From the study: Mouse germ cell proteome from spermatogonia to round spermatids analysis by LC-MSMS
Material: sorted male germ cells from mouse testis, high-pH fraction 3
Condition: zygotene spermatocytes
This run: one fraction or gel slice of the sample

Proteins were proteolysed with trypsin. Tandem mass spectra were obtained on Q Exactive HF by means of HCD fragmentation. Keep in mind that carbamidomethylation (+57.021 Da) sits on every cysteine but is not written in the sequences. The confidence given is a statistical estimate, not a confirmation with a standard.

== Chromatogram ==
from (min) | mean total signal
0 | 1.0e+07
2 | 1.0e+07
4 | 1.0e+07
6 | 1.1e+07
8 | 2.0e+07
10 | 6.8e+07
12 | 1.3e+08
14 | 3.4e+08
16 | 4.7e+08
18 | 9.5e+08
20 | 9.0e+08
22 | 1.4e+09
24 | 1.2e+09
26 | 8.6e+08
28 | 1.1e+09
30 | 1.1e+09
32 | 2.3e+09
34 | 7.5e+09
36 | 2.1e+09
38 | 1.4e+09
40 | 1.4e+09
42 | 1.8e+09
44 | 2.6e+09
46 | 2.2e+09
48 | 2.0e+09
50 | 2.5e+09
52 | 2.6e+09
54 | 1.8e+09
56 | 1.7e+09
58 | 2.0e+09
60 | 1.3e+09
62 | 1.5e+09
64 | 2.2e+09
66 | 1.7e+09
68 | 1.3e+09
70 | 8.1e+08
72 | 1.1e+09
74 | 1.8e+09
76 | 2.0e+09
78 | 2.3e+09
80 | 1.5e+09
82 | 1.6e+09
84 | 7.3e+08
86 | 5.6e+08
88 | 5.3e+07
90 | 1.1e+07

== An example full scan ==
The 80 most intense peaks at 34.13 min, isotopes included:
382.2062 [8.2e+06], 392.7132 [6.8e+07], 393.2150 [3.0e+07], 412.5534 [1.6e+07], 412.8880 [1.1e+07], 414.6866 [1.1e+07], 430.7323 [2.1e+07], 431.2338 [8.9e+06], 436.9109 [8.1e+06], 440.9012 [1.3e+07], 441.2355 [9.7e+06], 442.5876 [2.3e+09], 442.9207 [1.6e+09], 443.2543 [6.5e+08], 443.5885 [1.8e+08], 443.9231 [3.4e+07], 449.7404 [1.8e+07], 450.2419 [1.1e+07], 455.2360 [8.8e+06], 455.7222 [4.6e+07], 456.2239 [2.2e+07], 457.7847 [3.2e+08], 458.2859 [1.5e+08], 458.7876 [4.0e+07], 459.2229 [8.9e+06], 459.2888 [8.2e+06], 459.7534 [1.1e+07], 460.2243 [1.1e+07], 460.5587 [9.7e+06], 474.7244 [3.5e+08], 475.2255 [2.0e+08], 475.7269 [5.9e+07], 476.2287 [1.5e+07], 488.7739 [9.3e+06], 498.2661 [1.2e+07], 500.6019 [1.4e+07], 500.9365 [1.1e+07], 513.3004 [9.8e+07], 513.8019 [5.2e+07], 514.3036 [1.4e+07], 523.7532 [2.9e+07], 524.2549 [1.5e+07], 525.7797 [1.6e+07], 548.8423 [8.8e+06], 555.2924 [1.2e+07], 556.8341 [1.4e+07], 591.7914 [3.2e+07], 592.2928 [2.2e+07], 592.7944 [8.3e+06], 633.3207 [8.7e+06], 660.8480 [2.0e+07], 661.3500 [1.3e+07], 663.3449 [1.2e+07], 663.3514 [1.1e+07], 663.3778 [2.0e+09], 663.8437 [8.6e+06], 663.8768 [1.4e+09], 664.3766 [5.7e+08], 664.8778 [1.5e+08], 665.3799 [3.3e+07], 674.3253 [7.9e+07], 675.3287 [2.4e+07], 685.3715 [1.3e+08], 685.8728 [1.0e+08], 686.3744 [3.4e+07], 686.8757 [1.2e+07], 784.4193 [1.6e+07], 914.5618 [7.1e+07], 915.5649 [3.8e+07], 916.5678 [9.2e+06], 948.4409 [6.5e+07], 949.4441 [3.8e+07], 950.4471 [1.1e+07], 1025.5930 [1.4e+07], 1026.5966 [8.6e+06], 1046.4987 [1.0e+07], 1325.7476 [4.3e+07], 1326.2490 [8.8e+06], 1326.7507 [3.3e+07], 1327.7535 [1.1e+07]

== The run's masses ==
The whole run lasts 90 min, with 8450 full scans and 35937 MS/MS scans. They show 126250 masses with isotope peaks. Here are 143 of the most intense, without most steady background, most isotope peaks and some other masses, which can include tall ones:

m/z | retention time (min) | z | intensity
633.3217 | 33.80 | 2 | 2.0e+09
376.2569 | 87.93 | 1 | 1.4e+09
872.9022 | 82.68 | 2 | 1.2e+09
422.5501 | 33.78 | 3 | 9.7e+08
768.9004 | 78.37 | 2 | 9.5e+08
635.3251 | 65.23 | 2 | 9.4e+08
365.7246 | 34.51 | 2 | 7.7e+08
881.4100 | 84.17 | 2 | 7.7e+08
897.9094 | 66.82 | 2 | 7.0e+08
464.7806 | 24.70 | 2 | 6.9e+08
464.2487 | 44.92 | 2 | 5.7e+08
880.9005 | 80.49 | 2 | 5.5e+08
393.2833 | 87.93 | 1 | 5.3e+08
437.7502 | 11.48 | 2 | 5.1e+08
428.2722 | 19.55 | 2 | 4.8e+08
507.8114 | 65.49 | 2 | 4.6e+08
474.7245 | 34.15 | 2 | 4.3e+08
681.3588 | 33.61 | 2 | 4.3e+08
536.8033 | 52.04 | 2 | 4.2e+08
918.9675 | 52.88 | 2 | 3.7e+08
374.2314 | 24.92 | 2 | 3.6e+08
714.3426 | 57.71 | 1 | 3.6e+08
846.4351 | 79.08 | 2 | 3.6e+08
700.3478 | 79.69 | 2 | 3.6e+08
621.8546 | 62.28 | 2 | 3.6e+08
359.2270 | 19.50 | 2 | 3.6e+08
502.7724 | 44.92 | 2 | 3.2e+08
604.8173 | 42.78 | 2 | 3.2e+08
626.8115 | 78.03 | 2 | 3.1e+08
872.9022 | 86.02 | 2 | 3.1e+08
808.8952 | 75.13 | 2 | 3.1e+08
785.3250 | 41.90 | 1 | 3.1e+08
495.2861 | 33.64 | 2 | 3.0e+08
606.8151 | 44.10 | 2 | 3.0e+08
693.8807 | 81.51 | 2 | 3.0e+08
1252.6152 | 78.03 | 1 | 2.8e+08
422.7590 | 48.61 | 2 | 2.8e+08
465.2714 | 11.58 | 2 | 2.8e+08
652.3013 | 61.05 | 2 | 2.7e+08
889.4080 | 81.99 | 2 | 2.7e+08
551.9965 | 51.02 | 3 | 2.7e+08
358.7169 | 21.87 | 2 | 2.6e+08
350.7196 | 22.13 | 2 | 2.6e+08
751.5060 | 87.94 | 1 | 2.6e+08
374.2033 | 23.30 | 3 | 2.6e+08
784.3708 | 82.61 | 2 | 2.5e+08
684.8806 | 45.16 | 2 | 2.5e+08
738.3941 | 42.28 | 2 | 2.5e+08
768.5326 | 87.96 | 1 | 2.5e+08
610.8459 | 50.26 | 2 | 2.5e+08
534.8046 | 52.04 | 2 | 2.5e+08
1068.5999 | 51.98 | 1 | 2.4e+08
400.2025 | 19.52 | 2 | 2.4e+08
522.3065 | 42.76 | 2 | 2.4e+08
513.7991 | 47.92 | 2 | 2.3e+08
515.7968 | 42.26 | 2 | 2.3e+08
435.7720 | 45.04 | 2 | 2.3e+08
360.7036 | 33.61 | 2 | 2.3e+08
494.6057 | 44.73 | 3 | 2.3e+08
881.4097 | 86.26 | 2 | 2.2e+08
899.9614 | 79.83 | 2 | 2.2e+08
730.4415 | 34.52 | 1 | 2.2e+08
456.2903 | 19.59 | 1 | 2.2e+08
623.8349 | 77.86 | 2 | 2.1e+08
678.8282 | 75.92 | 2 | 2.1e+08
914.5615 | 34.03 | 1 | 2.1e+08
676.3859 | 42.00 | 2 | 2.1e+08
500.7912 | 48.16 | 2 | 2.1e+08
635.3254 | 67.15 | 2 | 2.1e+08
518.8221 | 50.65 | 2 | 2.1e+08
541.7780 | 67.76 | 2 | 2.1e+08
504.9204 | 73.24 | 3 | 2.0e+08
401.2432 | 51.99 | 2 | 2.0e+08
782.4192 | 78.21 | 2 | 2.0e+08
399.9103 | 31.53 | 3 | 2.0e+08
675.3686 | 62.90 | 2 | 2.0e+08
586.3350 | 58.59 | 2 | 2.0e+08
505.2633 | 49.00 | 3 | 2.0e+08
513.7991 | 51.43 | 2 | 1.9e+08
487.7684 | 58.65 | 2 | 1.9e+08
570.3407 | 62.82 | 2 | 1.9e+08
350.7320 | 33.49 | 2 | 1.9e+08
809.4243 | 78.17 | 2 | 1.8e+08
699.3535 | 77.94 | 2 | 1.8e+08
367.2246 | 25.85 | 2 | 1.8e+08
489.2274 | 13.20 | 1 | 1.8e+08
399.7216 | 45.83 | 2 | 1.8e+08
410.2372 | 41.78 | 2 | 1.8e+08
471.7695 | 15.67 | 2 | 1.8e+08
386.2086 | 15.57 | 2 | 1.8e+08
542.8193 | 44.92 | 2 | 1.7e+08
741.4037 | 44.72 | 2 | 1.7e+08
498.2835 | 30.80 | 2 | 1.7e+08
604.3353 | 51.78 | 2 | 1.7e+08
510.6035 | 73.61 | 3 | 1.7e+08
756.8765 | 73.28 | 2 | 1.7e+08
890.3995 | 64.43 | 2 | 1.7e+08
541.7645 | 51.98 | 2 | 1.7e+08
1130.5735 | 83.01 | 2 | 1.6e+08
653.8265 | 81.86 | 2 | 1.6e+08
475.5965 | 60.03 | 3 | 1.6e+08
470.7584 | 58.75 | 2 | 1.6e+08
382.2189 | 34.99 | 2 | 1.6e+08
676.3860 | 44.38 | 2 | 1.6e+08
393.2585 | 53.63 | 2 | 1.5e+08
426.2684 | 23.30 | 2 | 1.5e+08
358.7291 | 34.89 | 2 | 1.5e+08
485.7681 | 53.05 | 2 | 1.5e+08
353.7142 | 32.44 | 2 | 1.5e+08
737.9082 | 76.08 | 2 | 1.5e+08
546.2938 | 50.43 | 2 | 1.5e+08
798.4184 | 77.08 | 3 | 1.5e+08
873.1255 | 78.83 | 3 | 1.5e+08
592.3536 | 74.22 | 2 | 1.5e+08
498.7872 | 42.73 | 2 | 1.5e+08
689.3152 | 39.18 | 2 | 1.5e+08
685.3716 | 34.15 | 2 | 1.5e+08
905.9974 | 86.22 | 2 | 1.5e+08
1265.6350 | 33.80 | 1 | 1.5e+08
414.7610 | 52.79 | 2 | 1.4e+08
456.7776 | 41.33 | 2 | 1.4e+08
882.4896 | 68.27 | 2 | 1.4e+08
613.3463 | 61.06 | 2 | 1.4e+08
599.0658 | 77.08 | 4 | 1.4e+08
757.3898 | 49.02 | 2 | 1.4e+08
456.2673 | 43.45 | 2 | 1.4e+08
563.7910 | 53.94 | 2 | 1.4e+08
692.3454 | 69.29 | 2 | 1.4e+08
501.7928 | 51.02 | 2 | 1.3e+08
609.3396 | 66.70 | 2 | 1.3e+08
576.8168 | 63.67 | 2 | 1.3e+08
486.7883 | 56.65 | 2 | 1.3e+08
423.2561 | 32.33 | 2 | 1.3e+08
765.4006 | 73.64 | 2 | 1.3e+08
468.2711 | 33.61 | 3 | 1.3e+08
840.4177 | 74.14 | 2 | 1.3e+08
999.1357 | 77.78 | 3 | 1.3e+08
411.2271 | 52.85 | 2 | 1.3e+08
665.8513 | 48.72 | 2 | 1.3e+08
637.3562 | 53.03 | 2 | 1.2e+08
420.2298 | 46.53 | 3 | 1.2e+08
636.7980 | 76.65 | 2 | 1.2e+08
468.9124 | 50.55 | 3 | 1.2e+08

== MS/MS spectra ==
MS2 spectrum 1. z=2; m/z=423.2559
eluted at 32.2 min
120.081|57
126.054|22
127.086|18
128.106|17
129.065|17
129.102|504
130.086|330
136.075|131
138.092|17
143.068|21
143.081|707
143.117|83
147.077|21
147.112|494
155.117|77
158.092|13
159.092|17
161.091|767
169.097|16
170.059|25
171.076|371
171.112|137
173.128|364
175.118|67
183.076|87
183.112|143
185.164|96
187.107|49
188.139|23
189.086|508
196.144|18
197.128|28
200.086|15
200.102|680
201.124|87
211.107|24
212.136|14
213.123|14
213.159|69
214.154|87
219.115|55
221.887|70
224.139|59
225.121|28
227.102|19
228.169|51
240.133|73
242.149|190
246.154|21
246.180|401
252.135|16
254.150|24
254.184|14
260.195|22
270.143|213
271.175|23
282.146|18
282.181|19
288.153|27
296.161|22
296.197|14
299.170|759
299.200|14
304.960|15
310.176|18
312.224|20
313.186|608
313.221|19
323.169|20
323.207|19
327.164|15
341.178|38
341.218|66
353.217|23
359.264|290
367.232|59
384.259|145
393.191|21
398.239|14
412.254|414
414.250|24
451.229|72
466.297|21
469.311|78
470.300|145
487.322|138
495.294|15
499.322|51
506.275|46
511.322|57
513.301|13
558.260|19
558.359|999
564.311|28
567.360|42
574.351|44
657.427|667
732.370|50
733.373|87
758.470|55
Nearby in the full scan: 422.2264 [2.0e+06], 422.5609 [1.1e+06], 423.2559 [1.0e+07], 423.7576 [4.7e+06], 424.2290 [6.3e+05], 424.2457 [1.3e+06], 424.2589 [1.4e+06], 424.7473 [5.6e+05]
Shortlist:
1. STVAQLVK	high
From: ATP synthase F(1) complex subunit alpha, mitochondrial (Atp5f1a, Q03265)
Marked peaks:
129.102 y1-H2O
130.086 y1-NH3
143.117 int(VA-CO)
147.112 y1
161.091 a2
171.076 b2-H2O
171.112 int(VA)
173.128 int(TV-CO)
183.112 int(TV-H2O)
185.164 int(LV-CO)
189.086 b2
200.102 int(AQ)
201.124 int(TV)
213.159 int(LV)
214.154 int(QL-CO)
228.169 y2-H2O
242.149 int(QL)
246.180 y2
270.143 b3-H2O
288.153 b3
299.170 int(VAQ)
313.186 int(AQL)
341.178 b4-H2O
341.218 int(QLV)
359.264 y3
412.254 int(VAQL)
414.250 p-H2O++
469.311 y4-H2O
470.300 y4-NH3
487.322 y4
558.359 y5
657.427 y6
758.470 y7

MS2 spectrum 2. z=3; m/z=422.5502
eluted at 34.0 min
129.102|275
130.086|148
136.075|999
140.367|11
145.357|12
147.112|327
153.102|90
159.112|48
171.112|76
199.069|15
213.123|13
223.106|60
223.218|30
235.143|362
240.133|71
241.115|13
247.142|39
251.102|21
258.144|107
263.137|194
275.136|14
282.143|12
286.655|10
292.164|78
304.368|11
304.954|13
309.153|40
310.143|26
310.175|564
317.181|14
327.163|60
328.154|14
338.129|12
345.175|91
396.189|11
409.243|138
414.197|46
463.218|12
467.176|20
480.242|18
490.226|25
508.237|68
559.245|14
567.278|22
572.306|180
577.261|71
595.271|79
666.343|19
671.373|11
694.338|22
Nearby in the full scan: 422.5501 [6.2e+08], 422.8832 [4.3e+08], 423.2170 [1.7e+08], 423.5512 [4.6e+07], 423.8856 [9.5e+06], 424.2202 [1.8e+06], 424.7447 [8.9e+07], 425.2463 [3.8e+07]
Shortlist:
1. KESYSVYVYK	high
From: Histone H2B type 1-F/J/L (H2bc7, P10853) (or a close relative)
Marked peaks:
129.102 y1-H2O
130.086 y1-NH3
136.075 Imm-Y
147.112 y1
223.106 int(SY-CO)
235.143 int(VY-CO)
240.133 b2-H2O
241.115 b2-NH3
251.102 int(SY)
258.144 b2
263.137 int(VY)
286.655 y4++
292.164 y2-H2O
310.175 y2
317.181 a3
327.163 b3-H2O
345.175 b3
409.243 y3
467.176 int(ESYS)
480.242 a4
490.226 b4-H2O
508.237 b4
567.278 a5
572.306 y4
577.261 b5-H2O
595.271 b5
666.343 a6
671.373 y5
694.338 b6

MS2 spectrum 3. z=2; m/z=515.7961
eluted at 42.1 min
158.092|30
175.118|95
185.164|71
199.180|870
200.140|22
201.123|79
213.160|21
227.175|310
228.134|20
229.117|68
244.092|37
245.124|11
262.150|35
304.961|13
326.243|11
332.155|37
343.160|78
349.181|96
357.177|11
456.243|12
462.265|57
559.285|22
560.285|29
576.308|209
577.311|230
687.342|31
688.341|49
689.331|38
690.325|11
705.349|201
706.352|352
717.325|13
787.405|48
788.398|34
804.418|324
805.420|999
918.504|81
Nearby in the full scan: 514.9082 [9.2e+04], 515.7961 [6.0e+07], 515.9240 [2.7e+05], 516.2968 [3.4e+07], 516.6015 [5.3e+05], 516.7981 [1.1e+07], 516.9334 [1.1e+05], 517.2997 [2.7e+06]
Shortlist:
1. LIVENLSSR	high
From: Serine/arginine-rich splicing factor 6 (Srsf6, Q3TWW8) (or a close relative)
Marked peaks:
158.092 y1-NH3
175.118 y1
185.164 int(IV-CO)
199.180 a2
200.140 int(NL-CO)
201.123 int(LS)
213.160 int(IV)
227.175 b2
228.134 int(NL)
229.117 int(VE)
244.092 int(EN)
245.124 y2-NH3
262.150 y2
326.243 b3
332.155 y3-NH3
343.160 int(VEN)
349.181 y3
357.177 int(ENL)
456.243 int(IVEN)
462.265 y4
559.285 y5-NH3
576.308 y5
687.342 y6-H2O
705.349 y6
804.418 y7

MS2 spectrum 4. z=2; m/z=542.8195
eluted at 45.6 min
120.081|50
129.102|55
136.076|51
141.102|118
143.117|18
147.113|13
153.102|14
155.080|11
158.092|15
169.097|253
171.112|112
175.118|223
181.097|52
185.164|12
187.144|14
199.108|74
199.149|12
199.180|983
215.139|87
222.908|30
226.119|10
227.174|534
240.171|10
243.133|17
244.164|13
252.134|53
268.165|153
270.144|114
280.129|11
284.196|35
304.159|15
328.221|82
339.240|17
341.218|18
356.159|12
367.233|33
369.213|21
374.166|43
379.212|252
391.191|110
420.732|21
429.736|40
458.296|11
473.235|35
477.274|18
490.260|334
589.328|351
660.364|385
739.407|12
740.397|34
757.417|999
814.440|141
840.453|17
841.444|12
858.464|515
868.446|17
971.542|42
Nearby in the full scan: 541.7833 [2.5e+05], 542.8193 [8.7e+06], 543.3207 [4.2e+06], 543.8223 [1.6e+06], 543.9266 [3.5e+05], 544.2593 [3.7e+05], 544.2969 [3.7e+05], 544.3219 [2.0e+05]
Shortlist:
1. LITPAVVSER	high
From: Small ribosomal subunit protein eS25 (Rps25, P62852)
Marked peaks:
141.102 int(PA-CO)
143.117 int(AV-CO)
158.092 y1-NH3
169.097 int(PA)
171.112 int(AV)
175.118 y1
181.097 int(TP-H2O)
187.144 int(IT-CO)
199.108 int(TP)
199.180 a2
215.139 int(IT)
227.174 b2
252.134 int(TPA-H2O)
268.165 int(PAV)
270.144 int(TPA)
304.159 y2
328.221 b3
367.233 int(PAVV)
369.213 int(TPAV)
374.166 y3-NH3
379.212 y7++
391.191 y3
420.732 y8-H2O++
429.736 y8++
473.235 y4-NH3
477.274 y9-H2O++
490.260 y4
589.328 y5
660.364 y6
739.407 y7-H2O
740.397 y7-NH3
757.417 y7
840.453 y8-H2O
841.444 y8-NH3
858.464 y8
971.542 y9

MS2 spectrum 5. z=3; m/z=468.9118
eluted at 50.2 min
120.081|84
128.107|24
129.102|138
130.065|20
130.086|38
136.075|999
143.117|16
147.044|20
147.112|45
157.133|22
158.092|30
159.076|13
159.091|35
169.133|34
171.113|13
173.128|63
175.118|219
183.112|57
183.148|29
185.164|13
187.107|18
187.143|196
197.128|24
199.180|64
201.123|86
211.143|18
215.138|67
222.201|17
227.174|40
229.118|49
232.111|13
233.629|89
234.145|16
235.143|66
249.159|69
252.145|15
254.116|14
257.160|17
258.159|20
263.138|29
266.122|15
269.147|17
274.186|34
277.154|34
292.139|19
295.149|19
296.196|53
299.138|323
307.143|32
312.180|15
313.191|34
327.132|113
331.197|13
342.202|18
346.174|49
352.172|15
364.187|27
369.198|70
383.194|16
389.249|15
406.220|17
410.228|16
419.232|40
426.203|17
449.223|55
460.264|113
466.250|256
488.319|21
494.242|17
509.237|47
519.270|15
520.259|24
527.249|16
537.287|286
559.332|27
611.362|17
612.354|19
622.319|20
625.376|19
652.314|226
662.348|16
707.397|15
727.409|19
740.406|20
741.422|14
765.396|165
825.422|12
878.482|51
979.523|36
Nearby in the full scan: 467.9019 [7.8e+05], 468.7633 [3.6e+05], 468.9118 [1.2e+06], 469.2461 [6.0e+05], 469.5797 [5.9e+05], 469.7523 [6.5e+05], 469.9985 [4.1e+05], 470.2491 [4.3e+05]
Shortlist:
1. YYVTIIDAPGHR	high
From: Elongation factor 1-alpha 1 (Eef1a1, P10126)
Marked peaks:
136.075 Imm-Y
158.092 y1-NH3
173.128 int(VT-CO)
175.118 y1
183.112 int(VT-H2O)
187.143 int(TI-CO)
197.128 int(TI-H2O)
199.180 int(II-CO)
201.123 int(VT)
215.138 int(TI)
227.174 int(II)
229.118 int(ID)
233.629 y4++
235.143 int(YV-CO)
263.138 int(YV)
269.147 y5++
292.139 int(PGH)
295.149 y2-NH3
299.138 a2
312.180 y2
327.132 b2
342.202 int(IID)
346.174 int(YVT-H2O)
352.172 y3-NH3
364.187 int(YVT)
369.198 y3
426.203 b3
449.223 y4-NH3
466.250 y4
509.237 b4-H2O
520.259 y5-NH3
527.249 b4
537.287 y5
622.319 b5-H2O
652.314 y6
765.396 y7
878.482 y8
979.523 y9

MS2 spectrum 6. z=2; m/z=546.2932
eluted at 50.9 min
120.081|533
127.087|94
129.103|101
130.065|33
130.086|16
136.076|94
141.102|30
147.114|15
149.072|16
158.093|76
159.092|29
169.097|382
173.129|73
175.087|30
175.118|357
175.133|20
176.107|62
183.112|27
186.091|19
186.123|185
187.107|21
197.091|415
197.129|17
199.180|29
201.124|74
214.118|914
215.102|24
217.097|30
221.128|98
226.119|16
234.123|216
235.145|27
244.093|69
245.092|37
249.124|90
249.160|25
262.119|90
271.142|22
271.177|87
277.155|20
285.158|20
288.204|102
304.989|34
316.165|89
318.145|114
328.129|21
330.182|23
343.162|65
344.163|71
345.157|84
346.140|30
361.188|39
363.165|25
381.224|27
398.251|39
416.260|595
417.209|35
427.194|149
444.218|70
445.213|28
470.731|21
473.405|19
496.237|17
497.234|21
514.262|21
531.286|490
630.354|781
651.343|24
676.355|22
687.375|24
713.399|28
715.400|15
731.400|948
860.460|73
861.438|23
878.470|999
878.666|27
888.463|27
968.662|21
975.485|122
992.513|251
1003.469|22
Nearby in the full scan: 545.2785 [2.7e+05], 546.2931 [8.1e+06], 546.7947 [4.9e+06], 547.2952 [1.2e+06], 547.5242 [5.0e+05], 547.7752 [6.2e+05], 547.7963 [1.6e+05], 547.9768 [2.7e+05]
Shortlist:
1. VNFTVDQIR	high
From: Elongation factor 2 (Eef2, P58252)
Marked peaks:
120.081 Imm-F
158.093 y1-NH3
173.129 int(TV-CO)
175.118 y1
183.112 int(TV-H2O)
186.123 a2
187.107 int(VD-CO)
197.091 b2-NH3
201.124 int(TV)
214.118 b2
215.102 int(VD)
221.128 int(FT-CO)
234.123 int(NF-CO)
244.093 int(DQ)
249.124 int(FT)
262.119 int(NF)
271.177 y2-NH3
288.204 y2
343.162 int(VDQ)
344.163 b3-NH3
345.157 int(NFT-H2O)
361.188 b3
363.165 int(NFT)
398.251 y3-H2O
416.260 y3
444.218 b4-H2O
514.262 y4-NH3
531.286 y4
630.354 y5
731.400 y6
860.460 y7-H2O
861.438 y7-NH3
878.470 y7
975.485 y8-NH3
992.513 y8

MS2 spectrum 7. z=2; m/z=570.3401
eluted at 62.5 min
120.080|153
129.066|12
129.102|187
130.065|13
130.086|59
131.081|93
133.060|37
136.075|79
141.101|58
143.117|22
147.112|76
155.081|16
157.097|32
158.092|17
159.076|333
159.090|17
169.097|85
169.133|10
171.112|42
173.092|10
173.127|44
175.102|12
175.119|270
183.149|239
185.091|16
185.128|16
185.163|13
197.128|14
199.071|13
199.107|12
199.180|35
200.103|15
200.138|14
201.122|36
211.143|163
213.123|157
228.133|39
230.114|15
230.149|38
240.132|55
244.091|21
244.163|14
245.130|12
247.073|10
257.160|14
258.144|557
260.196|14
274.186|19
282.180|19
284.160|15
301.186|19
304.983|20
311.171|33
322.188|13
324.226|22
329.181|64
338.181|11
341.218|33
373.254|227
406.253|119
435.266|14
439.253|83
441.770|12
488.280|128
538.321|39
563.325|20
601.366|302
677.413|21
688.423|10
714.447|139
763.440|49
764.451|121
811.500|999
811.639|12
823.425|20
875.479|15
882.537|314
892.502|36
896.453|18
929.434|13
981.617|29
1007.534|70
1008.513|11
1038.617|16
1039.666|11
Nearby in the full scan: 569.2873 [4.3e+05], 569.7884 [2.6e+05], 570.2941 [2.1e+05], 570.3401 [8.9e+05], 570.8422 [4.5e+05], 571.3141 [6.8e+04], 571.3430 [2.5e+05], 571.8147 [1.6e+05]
Shortlist:
1. TGVAPIIDVVR	high
From: Large ribosomal subunit protein uL15 (Rpl27a, P14115)
Marked peaks:
129.102 int(GV-CO)
131.081 a2
141.101 int(AP-CO)
143.117 int(VA-CO)
157.097 int(GV)
158.092 y1-NH3
159.076 b2
169.097 int(AP)
171.112 int(VA)
175.119 y1
183.149 int(PI-CO)
211.143 int(PI)
228.133 int(GVA)
230.149 a3
240.132 b3-H2O
257.160 y2-NH3
258.144 b3
274.186 y2
282.180 int(API)
301.186 y5++
311.171 b4-H2O
324.226 int(PII)
329.181 b4
373.254 y3
406.253 y7++
439.253 int(PIID)
441.770 y8++
488.280 y4
538.321 int(PIIDV)
601.366 y5
714.447 y6
811.500 y7
882.537 y8

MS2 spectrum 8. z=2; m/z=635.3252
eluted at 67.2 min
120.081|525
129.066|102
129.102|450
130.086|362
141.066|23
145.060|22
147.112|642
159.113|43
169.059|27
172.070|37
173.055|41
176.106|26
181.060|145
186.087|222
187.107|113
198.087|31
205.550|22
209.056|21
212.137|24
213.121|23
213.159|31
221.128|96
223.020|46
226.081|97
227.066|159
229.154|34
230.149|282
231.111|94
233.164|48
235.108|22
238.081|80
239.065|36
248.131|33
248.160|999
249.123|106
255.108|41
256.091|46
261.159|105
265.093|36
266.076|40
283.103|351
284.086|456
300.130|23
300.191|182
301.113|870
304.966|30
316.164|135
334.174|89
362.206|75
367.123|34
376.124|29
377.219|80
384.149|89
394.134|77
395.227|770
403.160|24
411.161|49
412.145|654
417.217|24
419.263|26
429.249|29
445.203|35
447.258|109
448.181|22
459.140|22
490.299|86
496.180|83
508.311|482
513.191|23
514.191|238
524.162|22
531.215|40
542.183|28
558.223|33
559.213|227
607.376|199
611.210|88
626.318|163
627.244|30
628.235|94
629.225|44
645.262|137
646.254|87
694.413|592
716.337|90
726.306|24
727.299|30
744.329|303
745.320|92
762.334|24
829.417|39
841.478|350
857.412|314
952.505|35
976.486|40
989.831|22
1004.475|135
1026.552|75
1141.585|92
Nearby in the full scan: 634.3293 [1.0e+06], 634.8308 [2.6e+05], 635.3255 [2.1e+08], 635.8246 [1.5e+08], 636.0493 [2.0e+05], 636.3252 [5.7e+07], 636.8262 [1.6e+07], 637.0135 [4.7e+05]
Shortlist:
1. QDGQFSVLFTK	high
From: Alpha-2-HS-glycoprotein (AHSG, P12763, Bos taurus), a common contaminant
Marked peaks:
120.081 Imm-F
129.102 y1-H2O
130.086 y1-NH3
145.060 int(DG-CO)
147.112 y1
159.113 int(SV-CO)
173.055 int(DG)
186.087 int(GQ)
187.107 int(SV)
213.159 int(VL)
221.128 int(FT-CO)
226.081 b2-H2O
227.066 b2-NH3
230.149 y2-H2O
231.111 int(FT-H2O)
233.164 int(LF-CO)
235.108 int(FS)
248.160 y2
249.123 int(FT)
261.159 int(LF)
283.103 b3-H2O
284.086 b3-NH3
300.191 int(SVL)
301.113 b3
316.164 int(FSV-H2O)
334.174 int(FSV)
362.206 int(LFT)
377.219 y3-H2O
395.227 y3
411.161 b4-H2O
412.145 b4-NH3
447.258 int(FSVL)
448.181 int(DGQF)
490.299 y4-H2O
508.311 y4
558.223 b5-H2O
559.213 b5-NH3
607.376 y5
626.318 p-H2O++
645.262 b6-H2O
694.413 y6
744.329 b7-H2O
762.334 b7
841.478 y7
857.412 b8-H2O
952.505 y8-NH3
1004.475 b9-H2O
1026.552 y9
1141.585 y10

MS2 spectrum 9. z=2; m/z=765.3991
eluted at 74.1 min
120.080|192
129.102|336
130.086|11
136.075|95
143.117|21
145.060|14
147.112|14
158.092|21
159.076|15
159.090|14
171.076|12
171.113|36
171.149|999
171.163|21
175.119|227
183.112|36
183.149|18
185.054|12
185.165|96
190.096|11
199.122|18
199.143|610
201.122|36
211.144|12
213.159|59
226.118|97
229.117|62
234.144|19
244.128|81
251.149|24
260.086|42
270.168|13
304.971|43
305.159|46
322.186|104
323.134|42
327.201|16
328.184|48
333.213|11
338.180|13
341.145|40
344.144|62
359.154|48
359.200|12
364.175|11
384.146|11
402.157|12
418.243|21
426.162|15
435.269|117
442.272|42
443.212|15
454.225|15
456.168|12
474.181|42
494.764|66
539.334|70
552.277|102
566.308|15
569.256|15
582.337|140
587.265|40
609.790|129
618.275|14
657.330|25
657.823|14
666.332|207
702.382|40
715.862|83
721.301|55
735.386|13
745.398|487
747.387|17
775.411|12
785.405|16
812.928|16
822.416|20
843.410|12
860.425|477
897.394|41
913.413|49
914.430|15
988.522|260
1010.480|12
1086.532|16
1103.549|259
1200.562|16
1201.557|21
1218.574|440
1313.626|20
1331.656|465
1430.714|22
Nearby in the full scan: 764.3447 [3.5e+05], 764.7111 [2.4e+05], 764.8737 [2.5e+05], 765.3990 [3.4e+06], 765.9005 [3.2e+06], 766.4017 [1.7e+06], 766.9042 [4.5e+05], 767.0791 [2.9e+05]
Shortlist:
1. VVLDDKDYFLFR	high
From: 10 kDa heat shock protein, mitochondrial (Hspe1, Q64433)
Marked peaks:
120.080 Imm-F
136.075 Imm-Y
158.092 y1-NH3
171.149 a2
175.119 y1
185.165 int(VL-CO)
199.143 b2
201.122 int(LD-CO)
213.159 int(VL)
229.117 int(LD)
244.128 int(DK)
305.159 y2-NH3
322.186 y2
328.184 int(VLD)
344.144 int(LDD)
359.154 int(DDK)
418.243 y3-NH3
426.162 int(DYF)
435.269 y3
443.212 int(VLDD)
474.181 int(DDKD)
494.764 y7++
552.277 y8++
582.337 y4
609.790 y9++
657.330 y10-H2O++
657.823 y10-NH3++
666.332 y10++
715.862 y11++
745.398 y5
785.405 b7
860.425 y6
988.522 y7
1103.549 y8
1200.562 y9-H2O
1201.557 y9-NH3
1218.574 y9
1331.656 y10
1430.714 y11

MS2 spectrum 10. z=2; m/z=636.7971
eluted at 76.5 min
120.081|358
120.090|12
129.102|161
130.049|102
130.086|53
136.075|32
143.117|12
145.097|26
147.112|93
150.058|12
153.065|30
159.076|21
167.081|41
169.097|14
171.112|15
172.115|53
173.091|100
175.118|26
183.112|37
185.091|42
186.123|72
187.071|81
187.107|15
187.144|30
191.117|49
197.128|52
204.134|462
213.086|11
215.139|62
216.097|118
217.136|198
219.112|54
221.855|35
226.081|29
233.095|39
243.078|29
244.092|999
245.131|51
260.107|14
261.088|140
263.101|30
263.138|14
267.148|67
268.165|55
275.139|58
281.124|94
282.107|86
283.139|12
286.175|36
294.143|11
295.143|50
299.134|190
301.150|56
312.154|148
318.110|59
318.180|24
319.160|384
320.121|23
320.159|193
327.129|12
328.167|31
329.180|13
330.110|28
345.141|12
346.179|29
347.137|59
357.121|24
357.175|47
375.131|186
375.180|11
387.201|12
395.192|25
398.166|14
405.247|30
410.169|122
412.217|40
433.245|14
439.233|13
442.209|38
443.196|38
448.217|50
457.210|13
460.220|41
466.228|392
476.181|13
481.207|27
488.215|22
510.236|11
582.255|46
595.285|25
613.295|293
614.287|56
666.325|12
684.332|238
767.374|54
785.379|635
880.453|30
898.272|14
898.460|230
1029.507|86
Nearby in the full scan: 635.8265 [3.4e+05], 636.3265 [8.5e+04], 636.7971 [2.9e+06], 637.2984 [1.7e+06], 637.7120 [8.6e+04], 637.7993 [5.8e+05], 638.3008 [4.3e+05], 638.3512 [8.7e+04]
Shortlist:
1. GGEMITAFFDGK	high
From: Scm polycomb group protein like 2 (Scml2, B1AVB2)
Marked peaks:
120.081 Imm-F
129.102 y1-H2O
130.086 y1-NH3
145.097 int(TA-CO)
147.112 y1
159.076 int(GE-CO)
173.091 int(TA)
186.123 y2-H2O
187.071 int(GE)
187.107 y2-NH3
187.144 int(IT-CO)
191.117 int(AF-CO)
197.128 int(IT-H2O)
204.134 y2
215.139 int(IT)
216.097 a3
217.136 int(MI-CO)
219.112 int(AF)
226.081 b3-H2O
233.095 int(EM-CO)
243.078 int(EM-H2O)
244.092 b3
245.131 int(MI)
261.088 int(EM)
263.101 int(FD)
267.148 int(FF-CO)
268.165 int(ITA-H2O)
286.175 int(ITA)
295.143 int(FF)
301.150 y3-H2O
318.110 int(GEM)
319.160 y3
320.121 int(FDG)
320.159 int(TAF)
328.167 int(MIT-H2O)
346.179 int(MIT)
347.137 a4
357.121 b4-H2O
375.131 b4
410.169 int(FFD)
433.245 int(ITAF)
448.217 y4-H2O
460.220 a5
466.228 y4
481.207 int(AFFD)
488.215 b5
595.285 y5-H2O
613.295 y5
666.325 y6-H2O
684.332 y6
767.374 y7-H2O
785.379 y7
880.453 y8-H2O
898.460 y8
1029.507 y9

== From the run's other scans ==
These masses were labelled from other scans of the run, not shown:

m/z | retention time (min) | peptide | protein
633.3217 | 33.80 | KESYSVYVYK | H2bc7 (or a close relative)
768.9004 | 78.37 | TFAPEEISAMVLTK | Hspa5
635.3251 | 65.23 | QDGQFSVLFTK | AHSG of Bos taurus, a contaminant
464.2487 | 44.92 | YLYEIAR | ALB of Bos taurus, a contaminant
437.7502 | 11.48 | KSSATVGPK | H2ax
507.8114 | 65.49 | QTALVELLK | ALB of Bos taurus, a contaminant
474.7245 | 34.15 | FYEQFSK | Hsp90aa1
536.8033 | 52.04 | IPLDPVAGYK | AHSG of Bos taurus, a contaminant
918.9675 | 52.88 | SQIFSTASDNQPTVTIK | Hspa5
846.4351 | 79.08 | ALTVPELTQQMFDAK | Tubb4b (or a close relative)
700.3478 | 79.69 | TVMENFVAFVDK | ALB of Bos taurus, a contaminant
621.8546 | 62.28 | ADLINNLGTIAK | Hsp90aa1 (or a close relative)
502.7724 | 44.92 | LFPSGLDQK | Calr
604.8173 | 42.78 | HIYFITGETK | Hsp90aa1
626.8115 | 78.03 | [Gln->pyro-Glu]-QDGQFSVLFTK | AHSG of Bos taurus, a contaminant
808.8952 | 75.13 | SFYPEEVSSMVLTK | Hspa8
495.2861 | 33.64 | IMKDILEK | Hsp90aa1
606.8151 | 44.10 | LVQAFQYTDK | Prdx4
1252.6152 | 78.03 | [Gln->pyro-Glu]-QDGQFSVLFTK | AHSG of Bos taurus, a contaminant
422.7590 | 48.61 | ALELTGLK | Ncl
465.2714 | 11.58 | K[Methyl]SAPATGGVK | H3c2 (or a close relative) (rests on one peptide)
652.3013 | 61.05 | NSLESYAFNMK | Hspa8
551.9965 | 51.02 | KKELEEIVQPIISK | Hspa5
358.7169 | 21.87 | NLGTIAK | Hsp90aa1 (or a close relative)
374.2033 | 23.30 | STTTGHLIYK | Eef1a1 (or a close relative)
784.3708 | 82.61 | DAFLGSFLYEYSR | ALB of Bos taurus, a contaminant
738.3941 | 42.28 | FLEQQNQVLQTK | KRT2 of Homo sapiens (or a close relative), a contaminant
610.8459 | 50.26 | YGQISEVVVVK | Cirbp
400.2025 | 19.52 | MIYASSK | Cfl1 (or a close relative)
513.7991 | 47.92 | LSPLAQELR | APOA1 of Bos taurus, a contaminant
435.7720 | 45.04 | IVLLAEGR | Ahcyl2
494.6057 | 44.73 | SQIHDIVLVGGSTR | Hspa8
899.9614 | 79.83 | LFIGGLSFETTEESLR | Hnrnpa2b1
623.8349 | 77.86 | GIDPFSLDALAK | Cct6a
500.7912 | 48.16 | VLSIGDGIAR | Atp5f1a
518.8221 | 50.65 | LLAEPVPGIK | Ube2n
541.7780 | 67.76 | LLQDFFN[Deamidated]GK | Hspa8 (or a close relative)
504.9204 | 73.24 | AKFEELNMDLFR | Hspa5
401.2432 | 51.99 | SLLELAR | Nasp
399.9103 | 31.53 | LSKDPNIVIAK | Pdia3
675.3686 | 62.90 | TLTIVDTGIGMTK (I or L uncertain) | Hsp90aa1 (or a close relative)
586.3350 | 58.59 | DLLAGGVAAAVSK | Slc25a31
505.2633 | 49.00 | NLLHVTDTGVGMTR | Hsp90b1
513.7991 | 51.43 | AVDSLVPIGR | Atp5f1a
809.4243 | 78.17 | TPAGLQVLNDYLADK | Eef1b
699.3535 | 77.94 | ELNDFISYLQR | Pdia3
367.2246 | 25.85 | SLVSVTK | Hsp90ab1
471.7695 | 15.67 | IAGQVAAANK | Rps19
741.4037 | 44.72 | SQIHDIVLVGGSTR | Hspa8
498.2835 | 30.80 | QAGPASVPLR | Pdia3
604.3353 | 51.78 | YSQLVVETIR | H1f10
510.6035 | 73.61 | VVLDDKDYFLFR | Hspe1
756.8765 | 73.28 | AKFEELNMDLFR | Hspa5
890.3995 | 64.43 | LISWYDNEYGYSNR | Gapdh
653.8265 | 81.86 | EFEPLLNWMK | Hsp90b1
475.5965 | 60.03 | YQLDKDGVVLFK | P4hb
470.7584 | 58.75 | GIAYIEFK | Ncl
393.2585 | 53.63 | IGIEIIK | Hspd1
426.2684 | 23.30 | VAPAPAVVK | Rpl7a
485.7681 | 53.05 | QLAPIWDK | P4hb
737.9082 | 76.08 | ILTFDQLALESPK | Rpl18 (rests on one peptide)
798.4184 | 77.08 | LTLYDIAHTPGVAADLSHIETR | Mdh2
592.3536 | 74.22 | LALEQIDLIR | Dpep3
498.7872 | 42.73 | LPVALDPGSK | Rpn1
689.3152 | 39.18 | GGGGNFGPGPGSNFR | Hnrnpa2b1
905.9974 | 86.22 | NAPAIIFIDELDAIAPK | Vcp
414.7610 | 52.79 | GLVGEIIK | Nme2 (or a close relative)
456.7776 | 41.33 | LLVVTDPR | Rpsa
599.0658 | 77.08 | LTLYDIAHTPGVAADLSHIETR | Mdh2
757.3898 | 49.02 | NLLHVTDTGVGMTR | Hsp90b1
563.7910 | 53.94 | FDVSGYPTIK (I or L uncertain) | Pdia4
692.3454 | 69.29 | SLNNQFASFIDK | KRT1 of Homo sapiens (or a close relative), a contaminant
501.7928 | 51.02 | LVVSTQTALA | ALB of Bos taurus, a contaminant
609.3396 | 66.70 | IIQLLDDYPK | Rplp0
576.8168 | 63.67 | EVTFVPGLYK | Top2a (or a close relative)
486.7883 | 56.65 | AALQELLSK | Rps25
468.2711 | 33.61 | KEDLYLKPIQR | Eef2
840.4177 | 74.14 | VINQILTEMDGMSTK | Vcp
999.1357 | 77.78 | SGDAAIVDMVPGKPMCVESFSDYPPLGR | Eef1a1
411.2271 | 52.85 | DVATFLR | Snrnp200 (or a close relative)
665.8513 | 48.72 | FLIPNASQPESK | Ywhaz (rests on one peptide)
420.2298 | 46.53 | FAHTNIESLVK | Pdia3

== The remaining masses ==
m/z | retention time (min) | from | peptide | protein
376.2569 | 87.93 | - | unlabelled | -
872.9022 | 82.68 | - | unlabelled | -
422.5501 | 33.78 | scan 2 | KESYSVYVYK | H2bc7 (or a close relative)
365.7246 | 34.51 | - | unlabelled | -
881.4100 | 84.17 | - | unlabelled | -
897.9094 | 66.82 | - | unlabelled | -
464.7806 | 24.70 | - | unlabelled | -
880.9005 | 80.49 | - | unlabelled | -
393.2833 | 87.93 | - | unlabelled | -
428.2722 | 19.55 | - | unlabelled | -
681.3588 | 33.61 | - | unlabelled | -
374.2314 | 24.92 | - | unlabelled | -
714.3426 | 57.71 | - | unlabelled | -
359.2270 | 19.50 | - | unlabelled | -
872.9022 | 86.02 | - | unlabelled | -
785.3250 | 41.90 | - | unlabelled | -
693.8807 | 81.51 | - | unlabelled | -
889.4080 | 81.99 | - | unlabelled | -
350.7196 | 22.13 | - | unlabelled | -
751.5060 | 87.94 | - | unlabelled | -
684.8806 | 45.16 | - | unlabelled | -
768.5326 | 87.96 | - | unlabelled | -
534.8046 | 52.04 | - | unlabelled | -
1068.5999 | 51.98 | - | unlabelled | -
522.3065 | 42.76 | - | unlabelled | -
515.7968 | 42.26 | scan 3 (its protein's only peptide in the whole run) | LIVENLSSR | Srsf6 (or a close relative) (rests on one peptide)
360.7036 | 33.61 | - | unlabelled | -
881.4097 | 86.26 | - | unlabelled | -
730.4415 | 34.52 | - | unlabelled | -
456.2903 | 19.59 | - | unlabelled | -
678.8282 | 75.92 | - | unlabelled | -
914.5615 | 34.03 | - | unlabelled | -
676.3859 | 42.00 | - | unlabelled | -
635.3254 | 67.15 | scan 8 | QDGQFSVLFTK | AHSG of Bos taurus, a contaminant
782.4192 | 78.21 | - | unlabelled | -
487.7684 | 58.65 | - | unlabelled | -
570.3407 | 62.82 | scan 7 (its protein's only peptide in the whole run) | TGVAPIIDVVR | Rpl27a (rests on one peptide)
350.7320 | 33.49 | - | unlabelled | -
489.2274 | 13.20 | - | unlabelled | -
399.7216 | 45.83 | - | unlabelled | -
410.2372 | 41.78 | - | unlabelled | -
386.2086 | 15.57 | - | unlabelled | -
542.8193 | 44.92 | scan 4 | LITPAVVSER | Rps25
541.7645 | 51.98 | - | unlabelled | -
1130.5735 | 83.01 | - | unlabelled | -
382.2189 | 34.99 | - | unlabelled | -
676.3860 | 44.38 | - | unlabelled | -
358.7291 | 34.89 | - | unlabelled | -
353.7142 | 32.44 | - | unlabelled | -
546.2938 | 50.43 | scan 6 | VNFTVDQIR | Eef2
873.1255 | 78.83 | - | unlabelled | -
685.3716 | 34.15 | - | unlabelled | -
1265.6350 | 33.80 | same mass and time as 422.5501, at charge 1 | KESYSVYVYK | H2bc7 (or a close relative)
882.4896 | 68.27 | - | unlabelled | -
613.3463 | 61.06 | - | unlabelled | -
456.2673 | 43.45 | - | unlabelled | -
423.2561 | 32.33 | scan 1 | STVAQLVK | Atp5f1a
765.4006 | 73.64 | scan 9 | VVLDDKDYFLFR | Hspe1
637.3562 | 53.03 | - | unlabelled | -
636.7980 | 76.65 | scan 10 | GGEMITAFFDGK | Scml2
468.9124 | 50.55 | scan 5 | YYVTIIDAPGHR | Eef1a1

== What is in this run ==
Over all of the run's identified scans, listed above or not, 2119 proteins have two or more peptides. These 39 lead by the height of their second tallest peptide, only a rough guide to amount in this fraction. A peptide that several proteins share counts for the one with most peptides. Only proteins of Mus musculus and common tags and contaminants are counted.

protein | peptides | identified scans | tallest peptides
Elongation factor 1-alpha 1 (Eef1a1, P10126) | 15 | 41 | 9.9e+08 6.4e+08 3.8e+08
Heat shock cognate 71 kDa protein (Hspa8, P63017) | 21 | 76 | 5.5e+08 5.4e+08 3.1e+08
Endoplasmic reticulum chaperone BiP (Hspa5, P20029) | 15 | 70 | 9.5e+08 4.8e+08 3.7e+08
Albumin (ALB, P02769, Bos taurus), a common contaminant | 17 | 44 | 5.7e+08 4.6e+08 3.6e+08
Alpha-2-HS-glycoprotein (AHSG, P12763, Bos taurus), a common contaminant | 13 | 46 | 9.4e+08 4.2e+08 2.7e+07
Heat shock protein HSP 90-alpha (Hsp90aa1, P07901) | 21 | 47 | 4.3e+08 3.6e+08 3.2e+08
ATP synthase F(1) complex subunit alpha, mitochondrial (Atp5f1a, Q03265) | 9 | 14 | 2.1e+08 1.9e+08 1.3e+08
Protein disulfide-isomerase A3 (Pdia3, P27773) | 15 | 26 | 2.0e+08 1.8e+08 1.7e+08
10 kDa heat shock protein, mitochondrial (Hspe1, Q64433) | 2 | 9 | 3.9e+08 1.7e+08
Endoplasmin (Hsp90b1, P08113) | 13 | 35 | 2.0e+08 1.6e+08 9.1e+07
Nucleolin (Ncl, P09405) | 10 | 16 | 2.8e+08 1.6e+08 3.1e+07
Protein disulfide-isomerase (P4hb, P09103) | 8 | 23 | 1.6e+08 1.5e+08 1.2e+08
Heterogeneous nuclear ribonucleoproteins A2/B1 (Hnrnpa2b1, O88569) | 6 | 22 | 2.2e+08 1.5e+08 6.7e+07
Transitional endoplasmic reticulum ATPase (Vcp, Q01853) | 9 | 18 | 1.5e+08 1.3e+08 2.0e+07
Elongation factor 2 (Eef2, P58252) | 10 | 17 | 1.5e+08 1.3e+08 1.1e+08
Small ribosomal subunit protein eS25 (Rps25, P62852) | 4 | 7 | 1.7e+08 1.3e+08 9.2e+07
Protein disulfide-isomerase A4 (Pdia4, P08003) | 10 | 29 | 1.4e+08 1.2e+08 1.2e+08
T-complex protein 1 subunit eta (Cct7, P80313) | 14 | 19 | 3.4e+08 1.1e+08 9.8e+07
60 kDa heat shock protein, mitochondrial (Hspd1, P63038) | 11 | 19 | 1.5e+08 1.0e+08 6.9e+07
Trifunctional enzyme subunit alpha, mitochondrial (Hadha, Q8BMS1) | 11 | 17 | 1.1e+08 1.0e+08 8.6e+07
Heat shock protein HSP 90-beta (Hsp90ab1, P11499) | 6 | 11 | 1.8e+08 1.0e+08 4.0e+06
Peroxiredoxin-4 (Prdx4, O08807) | 4 | 11 | 3.0e+08 1.0e+08 9.7e+06
Transmembrane emp24 domain-containing protein 10 (Tmed10, Q9D1D4) | 3 | 9 | 1.6e+08 1.0e+08 9.0e+07
Large ribosomal subunit protein eL8 (Rpl7a, P12970) | 5 | 8 | 1.5e+08 1.0e+08 1.8e+07
Large ribosomal subunit protein uL30 (Rpl7, P14148) | 5 | 8 | 1.1e+08 1.0e+08 6.3e+07
DNA topoisomerase 2-alpha (Top2a, Q01320) | 17 | 31 | 1.3e+08 9.7e+07 9.5e+07
ADP/ATP translocase 4 (Slc25a31, Q3V132) | 5 | 10 | 2.0e+08 9.7e+07 2.8e+07
T-complex protein 1 subunit gamma (Cct3, P80318) | 10 | 23 | 1.1e+08 8.8e+07 6.5e+07
Malate dehydrogenase, mitochondrial (Mdh2, P08249) | 6 | 15 | 1.5e+08 8.7e+07 4.5e+07
T-complex protein 1 subunit zeta (Cct6a, P80317) | 5 | 11 | 2.1e+08 8.7e+07 2.5e+07
Heterogeneous nuclear ribonucleoprotein U (Hnrnpu, Q8VEK3) | 13 | 16 | 9.0e+07 8.5e+07 2.0e+07
Dipeptidase 3 (Dpep3, Q9DA79) | 3 | 11 | 1.5e+08 7.7e+07 5.9e+07
Actin, cytoplasmic 2 (Actg1, P63260) (or a close relative) | 9 | 28 | 1.2e+08 7.4e+07 2.0e+07
Elongation factor 1-delta (Eef1d, P57776) | 3 | 7 | 9.4e+07 7.4e+07 2.6e+06
Succinate dehydrogenase [ubiquinone] flavoprotein subunit, mitochondrial (Sdha, Q8K2B3) | 11 | 13 | 8.5e+07 7.3e+07 4.4e+07
Keratin, type II cytoskeletal 2 epidermal (KRT2, P35908, Homo sapiens), a common contaminant | 6 | 9 | 2.5e+08 7.2e+07 1.6e+07
ATP synthase F(1) complex catalytic subunit beta, mitochondrial (Atp5f1b, P56480) | 12 | 30 | 1.1e+08 7.1e+07 3.9e+07
T-complex protein 1 subunit delta (Cct4, P80315) | 8 | 13 | 1.0e+08 7.1e+07 4.4e+07
Tubulin beta-4B chain (Tubb4b, P68372) (or a close relative) | 9 | 17 | 3.6e+08 6.9e+07 5.1e+07

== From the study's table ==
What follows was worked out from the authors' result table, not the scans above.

== Protein changes from leptotene to zygotene in mouse spermatocytes (1 to 374 of 2618) ==

In zygotene spermatocytes, homologous chromosomes pair and the synaptonemal complex begins to assemble. The preceding leptotene stage follows premeiotic DNA replication. Both populations were isolated from mouse testis and compared by label-free mass spectrometry.

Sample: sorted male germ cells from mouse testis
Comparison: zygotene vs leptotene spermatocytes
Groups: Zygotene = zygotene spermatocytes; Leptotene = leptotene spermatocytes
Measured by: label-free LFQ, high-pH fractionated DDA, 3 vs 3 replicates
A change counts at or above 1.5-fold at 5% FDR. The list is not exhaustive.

Of 7068 proteins tested, 1412 were higher and 1206 lower in “Zygotene” than in “Leptotene”.

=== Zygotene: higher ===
Glb1l3: 320x; Ccnb3: 180x; Meiob: 130x; Tsks: 35x; Mybl1: 32x; Akap3: 29x; Spata22: 26x; Sox30: 25x; Lrriq1: 24x; Tcp11l2: 18x; Togaram1: 17x; Irgc: 16x; Art3: 16x; Elapor1: 15x; Pcca: 15x; Slc25a42: 14x; Nup210l: 13x; Tesmin: 13x; Ubxn8: 13x; Uncharacterized protein C3orf62 homolog (Q9D9C7): 13x; Chpf: 12x.
Nptx2: 12x; Abcb10: 11x; Saysd1: 11x; Six6os1: 10x; St7: 10x; Spaca9: 10x; Taok3: 9.9x; Abca5: 9.8x; Odad4: 9.7x; Fkbp11: 9.7x; Talpid3: 9.6x; Snx13: 9.5x; Dnah17: 9.4x; Sec11c: 9.4x; Kctd19: 9x; Sycp2: 8.9x; Acsl6: 8.9x; Itfg1: 8.8x; Ccdc15: 8.7x; Nab1: 8.5x; Immp1l: 8.3x.
Podxl2: 8.2x; Lrif1: 8x; Topaz1: 8x; Cers3: 8x; Ppic: 7.8x; Sh3d21: 7.8x; Pcyox1l: 7.8x; Cst3: 7.7x; Eras: 7.7x; Terb1: 7.4x; Kras: 7.3x; Tex101: 7.2x; Helq: 7.2x; Tsga10: 7.1x; Terb2: 7.1x; Aplp2: 7.1x; Arid2: 7x; Agrn: 6.8x; Dnajb13: 6.8x; Hfm1: 6.6x; Primpol: 6.6x.
Frzb: 6.6x; Sdk1: 6.6x; Letm2: 6.5x; Nphp1: 6.5x; Med14: 6.5x; Spata20: 6.3x; H1-9: 6.3x; Naa20: 6.2x; Sycp3: 6.1x; Ccdc171: 5.9x; Rab11fip5: 5.8x; Tmem168: 5.8x; Cct6b: 5.7x; Atp9a: 5.7x; Dzip3: 5.6x; Znf800: 5.6x; Gna12: 5.6x; Scap: 5.6x; Ero1b: 5.5x; Ropn1: 5.5x; Fbxo47: 5.5x.
Spint1: 5.4x; Serinc3: 5.3x; Dnaja4: 5.3x; Fmr1nb: 5.3x; Atp11a: 5.3x; Brme1: 5.3x; Mars2: 5.2x; Zkscan3: 5.2x; Syce3: 5.2x.

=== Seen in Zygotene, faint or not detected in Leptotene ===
Fbxw7: 3/3 replicates; Marchf6: 3/3 replicates; Thoc7: 3/3 replicates; Lztr1: 3/3 replicates; Serpina5: 3/3 replicates; Mettl9: 3/3 replicates; Fastkd1: 3/3 replicates; Glipr2: 3/3 replicates; Gtpbp2: 3/3 replicates.
Mdk: 3/3 replicates; Pde4dip: 3/3 replicates; Rnf212: 3/3 replicates; Ubxn2b: 3/3 replicates; Zcchc10: 3/3 replicates; Rfx4: 3/3 replicates; Txndc11: 3/3 replicates; Angel1: 3/3 replicates; Cdipt: 3/3 replicates.
Majin: 3/3 replicates; Arl14epl: 3/3 replicates; Cdkl3: 3/3 replicates; Hmx1: 3/3 replicates; Pla2g4a: 3/3 replicates; Atg13: 3/3 replicates; Top6bl: 3/3 replicates; Ebag9: 3/3 replicates; Slc39a11: 3/3 replicates.
Ccdc50: 3/3 replicates; Sfrp1: 3/3 replicates; Gba2: 3/3 replicates; Iqub: 3/3 replicates; Apcs: 3/3 replicates; Pmel: 3/3 replicates; Cant1: 3/3 replicates; Cdc14b: 3/3 replicates; Wdr53: 3/3 replicates.
Tbc1d12: 3/3 replicates; Brcc3dc: 3/3 replicates; Pla2g7: 3/3 replicates; Cyp46a1: 3/3 replicates; Sppl2b: 3/3 replicates; Mterf1a/Mterf1b: 3/3 replicates; Col20a1: 3/3 replicates; Atf6: 3/3 replicates; Rnf130: 3/3 replicates.
Farp1: 3/3 replicates; Rbks: 3/3 replicates; Drc7: 3/3 replicates; Palb2: 3/3 replicates; Dcdc2: 3/3 replicates; Fbxo15: 3/3 replicates; Garin3: 3/3 replicates; Klhl10: 3/3 replicates; Allc: 3/3 replicates.
Galm: 3/3 replicates; Abhd17c: 3/3 replicates; Mcur1: 3/3 replicates; Rnf187: 3/3 replicates; Noct: 3/3 replicates; Mettl15: 3/3 replicates; Rnf166: 3/3 replicates; Ppip5k1: 3/3 replicates; Ap1m2: 3/3 replicates.
Dhrs7: 3/3 replicates; Znf821: 3/3 replicates; Katnal2: 3/3 replicates; Btd: 3/3 replicates; Adam18: 3/3 replicates; Spink2: 3/3 replicates; Mkrn1: 3/3 replicates; Nek2: 3/3 replicates; Sun3: 3/3 replicates.
Mtfmt: 3/3 replicates; Phf7: 3/3 replicates; Mlkl: 3/3 replicates; Banf2: 3/3 replicates; Prm3: 3/3 replicates; Cep104: 3/3 replicates; Ccdc54: 3/3 replicates; Ppm1d: 3/3 replicates; Pnkd: 3/3 replicates.
Fam216a: 3/3 replicates; Col5a1: 3/3 replicates; Cyb5d2: 3/3 replicates; Pcnx4: 3/3 replicates; Slc1a5: 3/3 replicates; B3galt4: 3/3 replicates; Ss18l2: 3/3 replicates; Cfap251: 3/3 replicates; Ice1: 3/3 replicates.
B9d1: 3/3 replicates; Harbi1: 3/3 replicates; Adam3: 3/3 replicates; Trio: 3/3 replicates.

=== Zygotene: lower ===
Wdr76: 570x; Pcdh15: 280x; Esco2: 170x; Orc1: 140x; Ccdc65: 50x; Msi1: 46x; Pmm1: 46x; Orc3: 41x; Uck2: 25x; Hjurp: 24x; Adam5: 23x; Stra8: 21x; Kit: 21x; Ebf3: 20x.
Aagab: 18x; Orc5: 17x; Clic6: 16x; Adgb: 16x; Dck: 15x; Rex1bd: 15x; Eif5a2: 14x; Orc2: 14x; Ube2b: 14x; Pfkfb4: 13x; Kmt2a: 13x; Fpgs: 13x; Exo1: 13x; Suv39h1: 13x.
Cited1: 12x; Zfp36l2: 12x; Etv6: 12x; Ccdc88c: 11x; Llgl1: 11x; Clspn: 11x; Dcaf5: 11x; Nthl1: 10x; Bzw2: 10x; Cul7: 9.8x; Uncharacterized protein CXorf38 homolog (Q8C5K5): 9.6x; Prrc2b: 9.5x; Dmrt1: 9.2x; Chd8: 9.1x.
Trip6: 9.1x; Hdac5: 8.9x; Tcf3: 8.8x; Tbc1d2: 8.8x; Akap4: 8.7x; Cox6a1: 8.7x; Ldb1: 8.6x; Stn1: 8.5x; Ankrd52: 8.3x; Naalad2: 8.3x; Rfk: 8.2x; Kif7: 8.1x; Irf2bp2: 8.1x; Actrt2: 7.8x.
Stard4: 7.8x; Rad54l: 7.6x; Stag2: 7.5x; Arhgef18: 7.4x; Cbx8: 7.4x; Sipa1l1: 7.4x; Tle5: 7.1x; Dnmt3b: 7x; Ctsc: 7x; Dmrtb1: 7x; Smyd2: 6.8x; Prkci: 6.6x; Tp53bp1: 6.5x; Sfmbt2: 6.5x.
Cobll1: 6.5x; Usp1: 6.5x; Glul: 6.3x; Mad2l1bp: 6.3x; Dnd1: 6.2x; Usp37: 6.1x; Foxk1: 6.1x; Pdlim7: 5.9x; Dbil5: 5.7x; Aurkb: 5.6x; Snapc4: 5.5x; Rrp36: 5.5x; Sik3: 5.4x; Rbm3: 5.3x.
Rhpn2: 5.3x; Rbbp7: 5.2x; Cbfb: 5.2x; Lgals3: 5.2x; Eif1ad: 5.2x; Ccdc62: 5.2x; Kcnab2: 5.1x; Phldb1: 5.1x; Map4k3: 5.1x.

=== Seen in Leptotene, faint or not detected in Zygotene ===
Supt20h: 3/3 replicates; Arx: 3/3 replicates; Rcor3: 3/3 replicates; Rnf126: 3/3 replicates; Lonrf3: 3/3 replicates; Ctnna2: 3/3 replicates; L3hypdh: 3/3 replicates; Fdx1: 3/3 replicates; P4ha2: 3/3 replicates; Cfap221: 3/3 replicates; Ptpn20: 3/3 replicates; Rasal1: 3/3 replicates; Mcm9: 3/3 replicates; Znf185: 3/3 replicates; Mcm10: 3/3 replicates; Vti1a: 3/3 replicates; Snx17: 3/3 replicates; Vhl: 3/3 replicates; Tspan14: 3/3 replicates; Rnf8: 3/3 replicates; Nlrp4a: 3/3 replicates; Cdca5: 3/3 replicates; Rab3il1: 3/3 replicates; Abca1: 3/3 replicates; Tyk2: 3/3 replicates; Abcc12: 3/3 replicates; Cdc42ep4: 3/3 replicates; Mknk2: 3/3 replicates; Bcl9l: 3/3 replicates; Dvl3: 3/3 replicates.
Esco1: 3/3 replicates; Ptn: 3/3 replicates; Septin1: 3/3 replicates; Mtss1: 3/3 replicates; Piwil4: 3/3 replicates; Hck: 3/3 replicates; Morc4: 3/3 replicates; Phc3: 3/3 replicates; Gsdmd: 3/3 replicates; Aldh3a1: 3/3 replicates; Usp22: 3/3 replicates; Acox3: 3/3 replicates; Hinfp: 3/3 replicates; Cbx7: 3/3 replicates; Rmnd5b: 3/3 replicates; Ids: 3/3 replicates; Ankrd10: 3/3 replicates; Apbb1: 3/3 replicates; Csnk1e: 3/3 replicates; Kiaa1549: 3/3 replicates; Mup2/Mup1/Mup6/…: 3/3 replicates; S100a11: 3/3 replicates; Jam2: 3/3 replicates; Kif21a: 3/3 replicates; Cd3e: 3/3 replicates; Gpr180: 3/3 replicates; Cpne5: 3/3 replicates; Rai1: 3/3 replicates; Kdm5c: 3/3 replicates; Eef1akmt4: 3/3 replicates.
Hmg20b: 3/3 replicates; Wipf1: 3/3 replicates; Dalrd3: 3/3 replicates; Rgl2: 3/3 replicates; Dok1: 3/3 replicates; Gpx3/Gpx5: 3/3 replicates; Ifrd1: 3/3 replicates; Rxra: 3/3 replicates; Fcho1: 3/3 replicates; Fbxo2: 3/3 replicates; Galnt6: 3/3 replicates; Hmgn1: 3/3 replicates; Borcs8: 3/3 replicates; Etv3: 3/3 replicates; Dusp23: 3/3 replicates; Prr5: 3/3 replicates; Net1: 3/3 replicates; Cda: 3/3 replicates; Tsr3: 3/3 replicates; Haghl: 3/3 replicates; Tbc1d2b: 3/3 replicates; Lzts3: 3/3 replicates; C2cd2l: 3/3 replicates; Eid2: 3/3 replicates; Txnip: 3/3 replicates; Fan1: 3/3 replicates; Ttll13: 3/3 replicates; Pex39: 3/3 replicates; Eurl: 3/3 replicates; Arhgef10l: 3/3 replicates.
Obsl1: 3/3 replicates; Jade2: 3/3 replicates; Eqtn: 3/3 replicates; Zbtb43: 3/3 replicates.

Several proteins are higher at leptotene than at zygotene. They include the retinoic-acid-induced meiotic entry factor STRA8, the KIT receptor and DNA-replication proteins (ORC subunits, ESCO2, EXO1), reflecting the recent exit from premeiotic S phase. Recombination and meiotic regulators such as MEIOB, SPATA22, cyclin B3, MYBL1 and SOX30 rise at zygotene. A few spermatid proteins (AKAP3, TSKS, SPACA9) also rise, which may reflect a small number of later-stage cells in the zygotene preparation.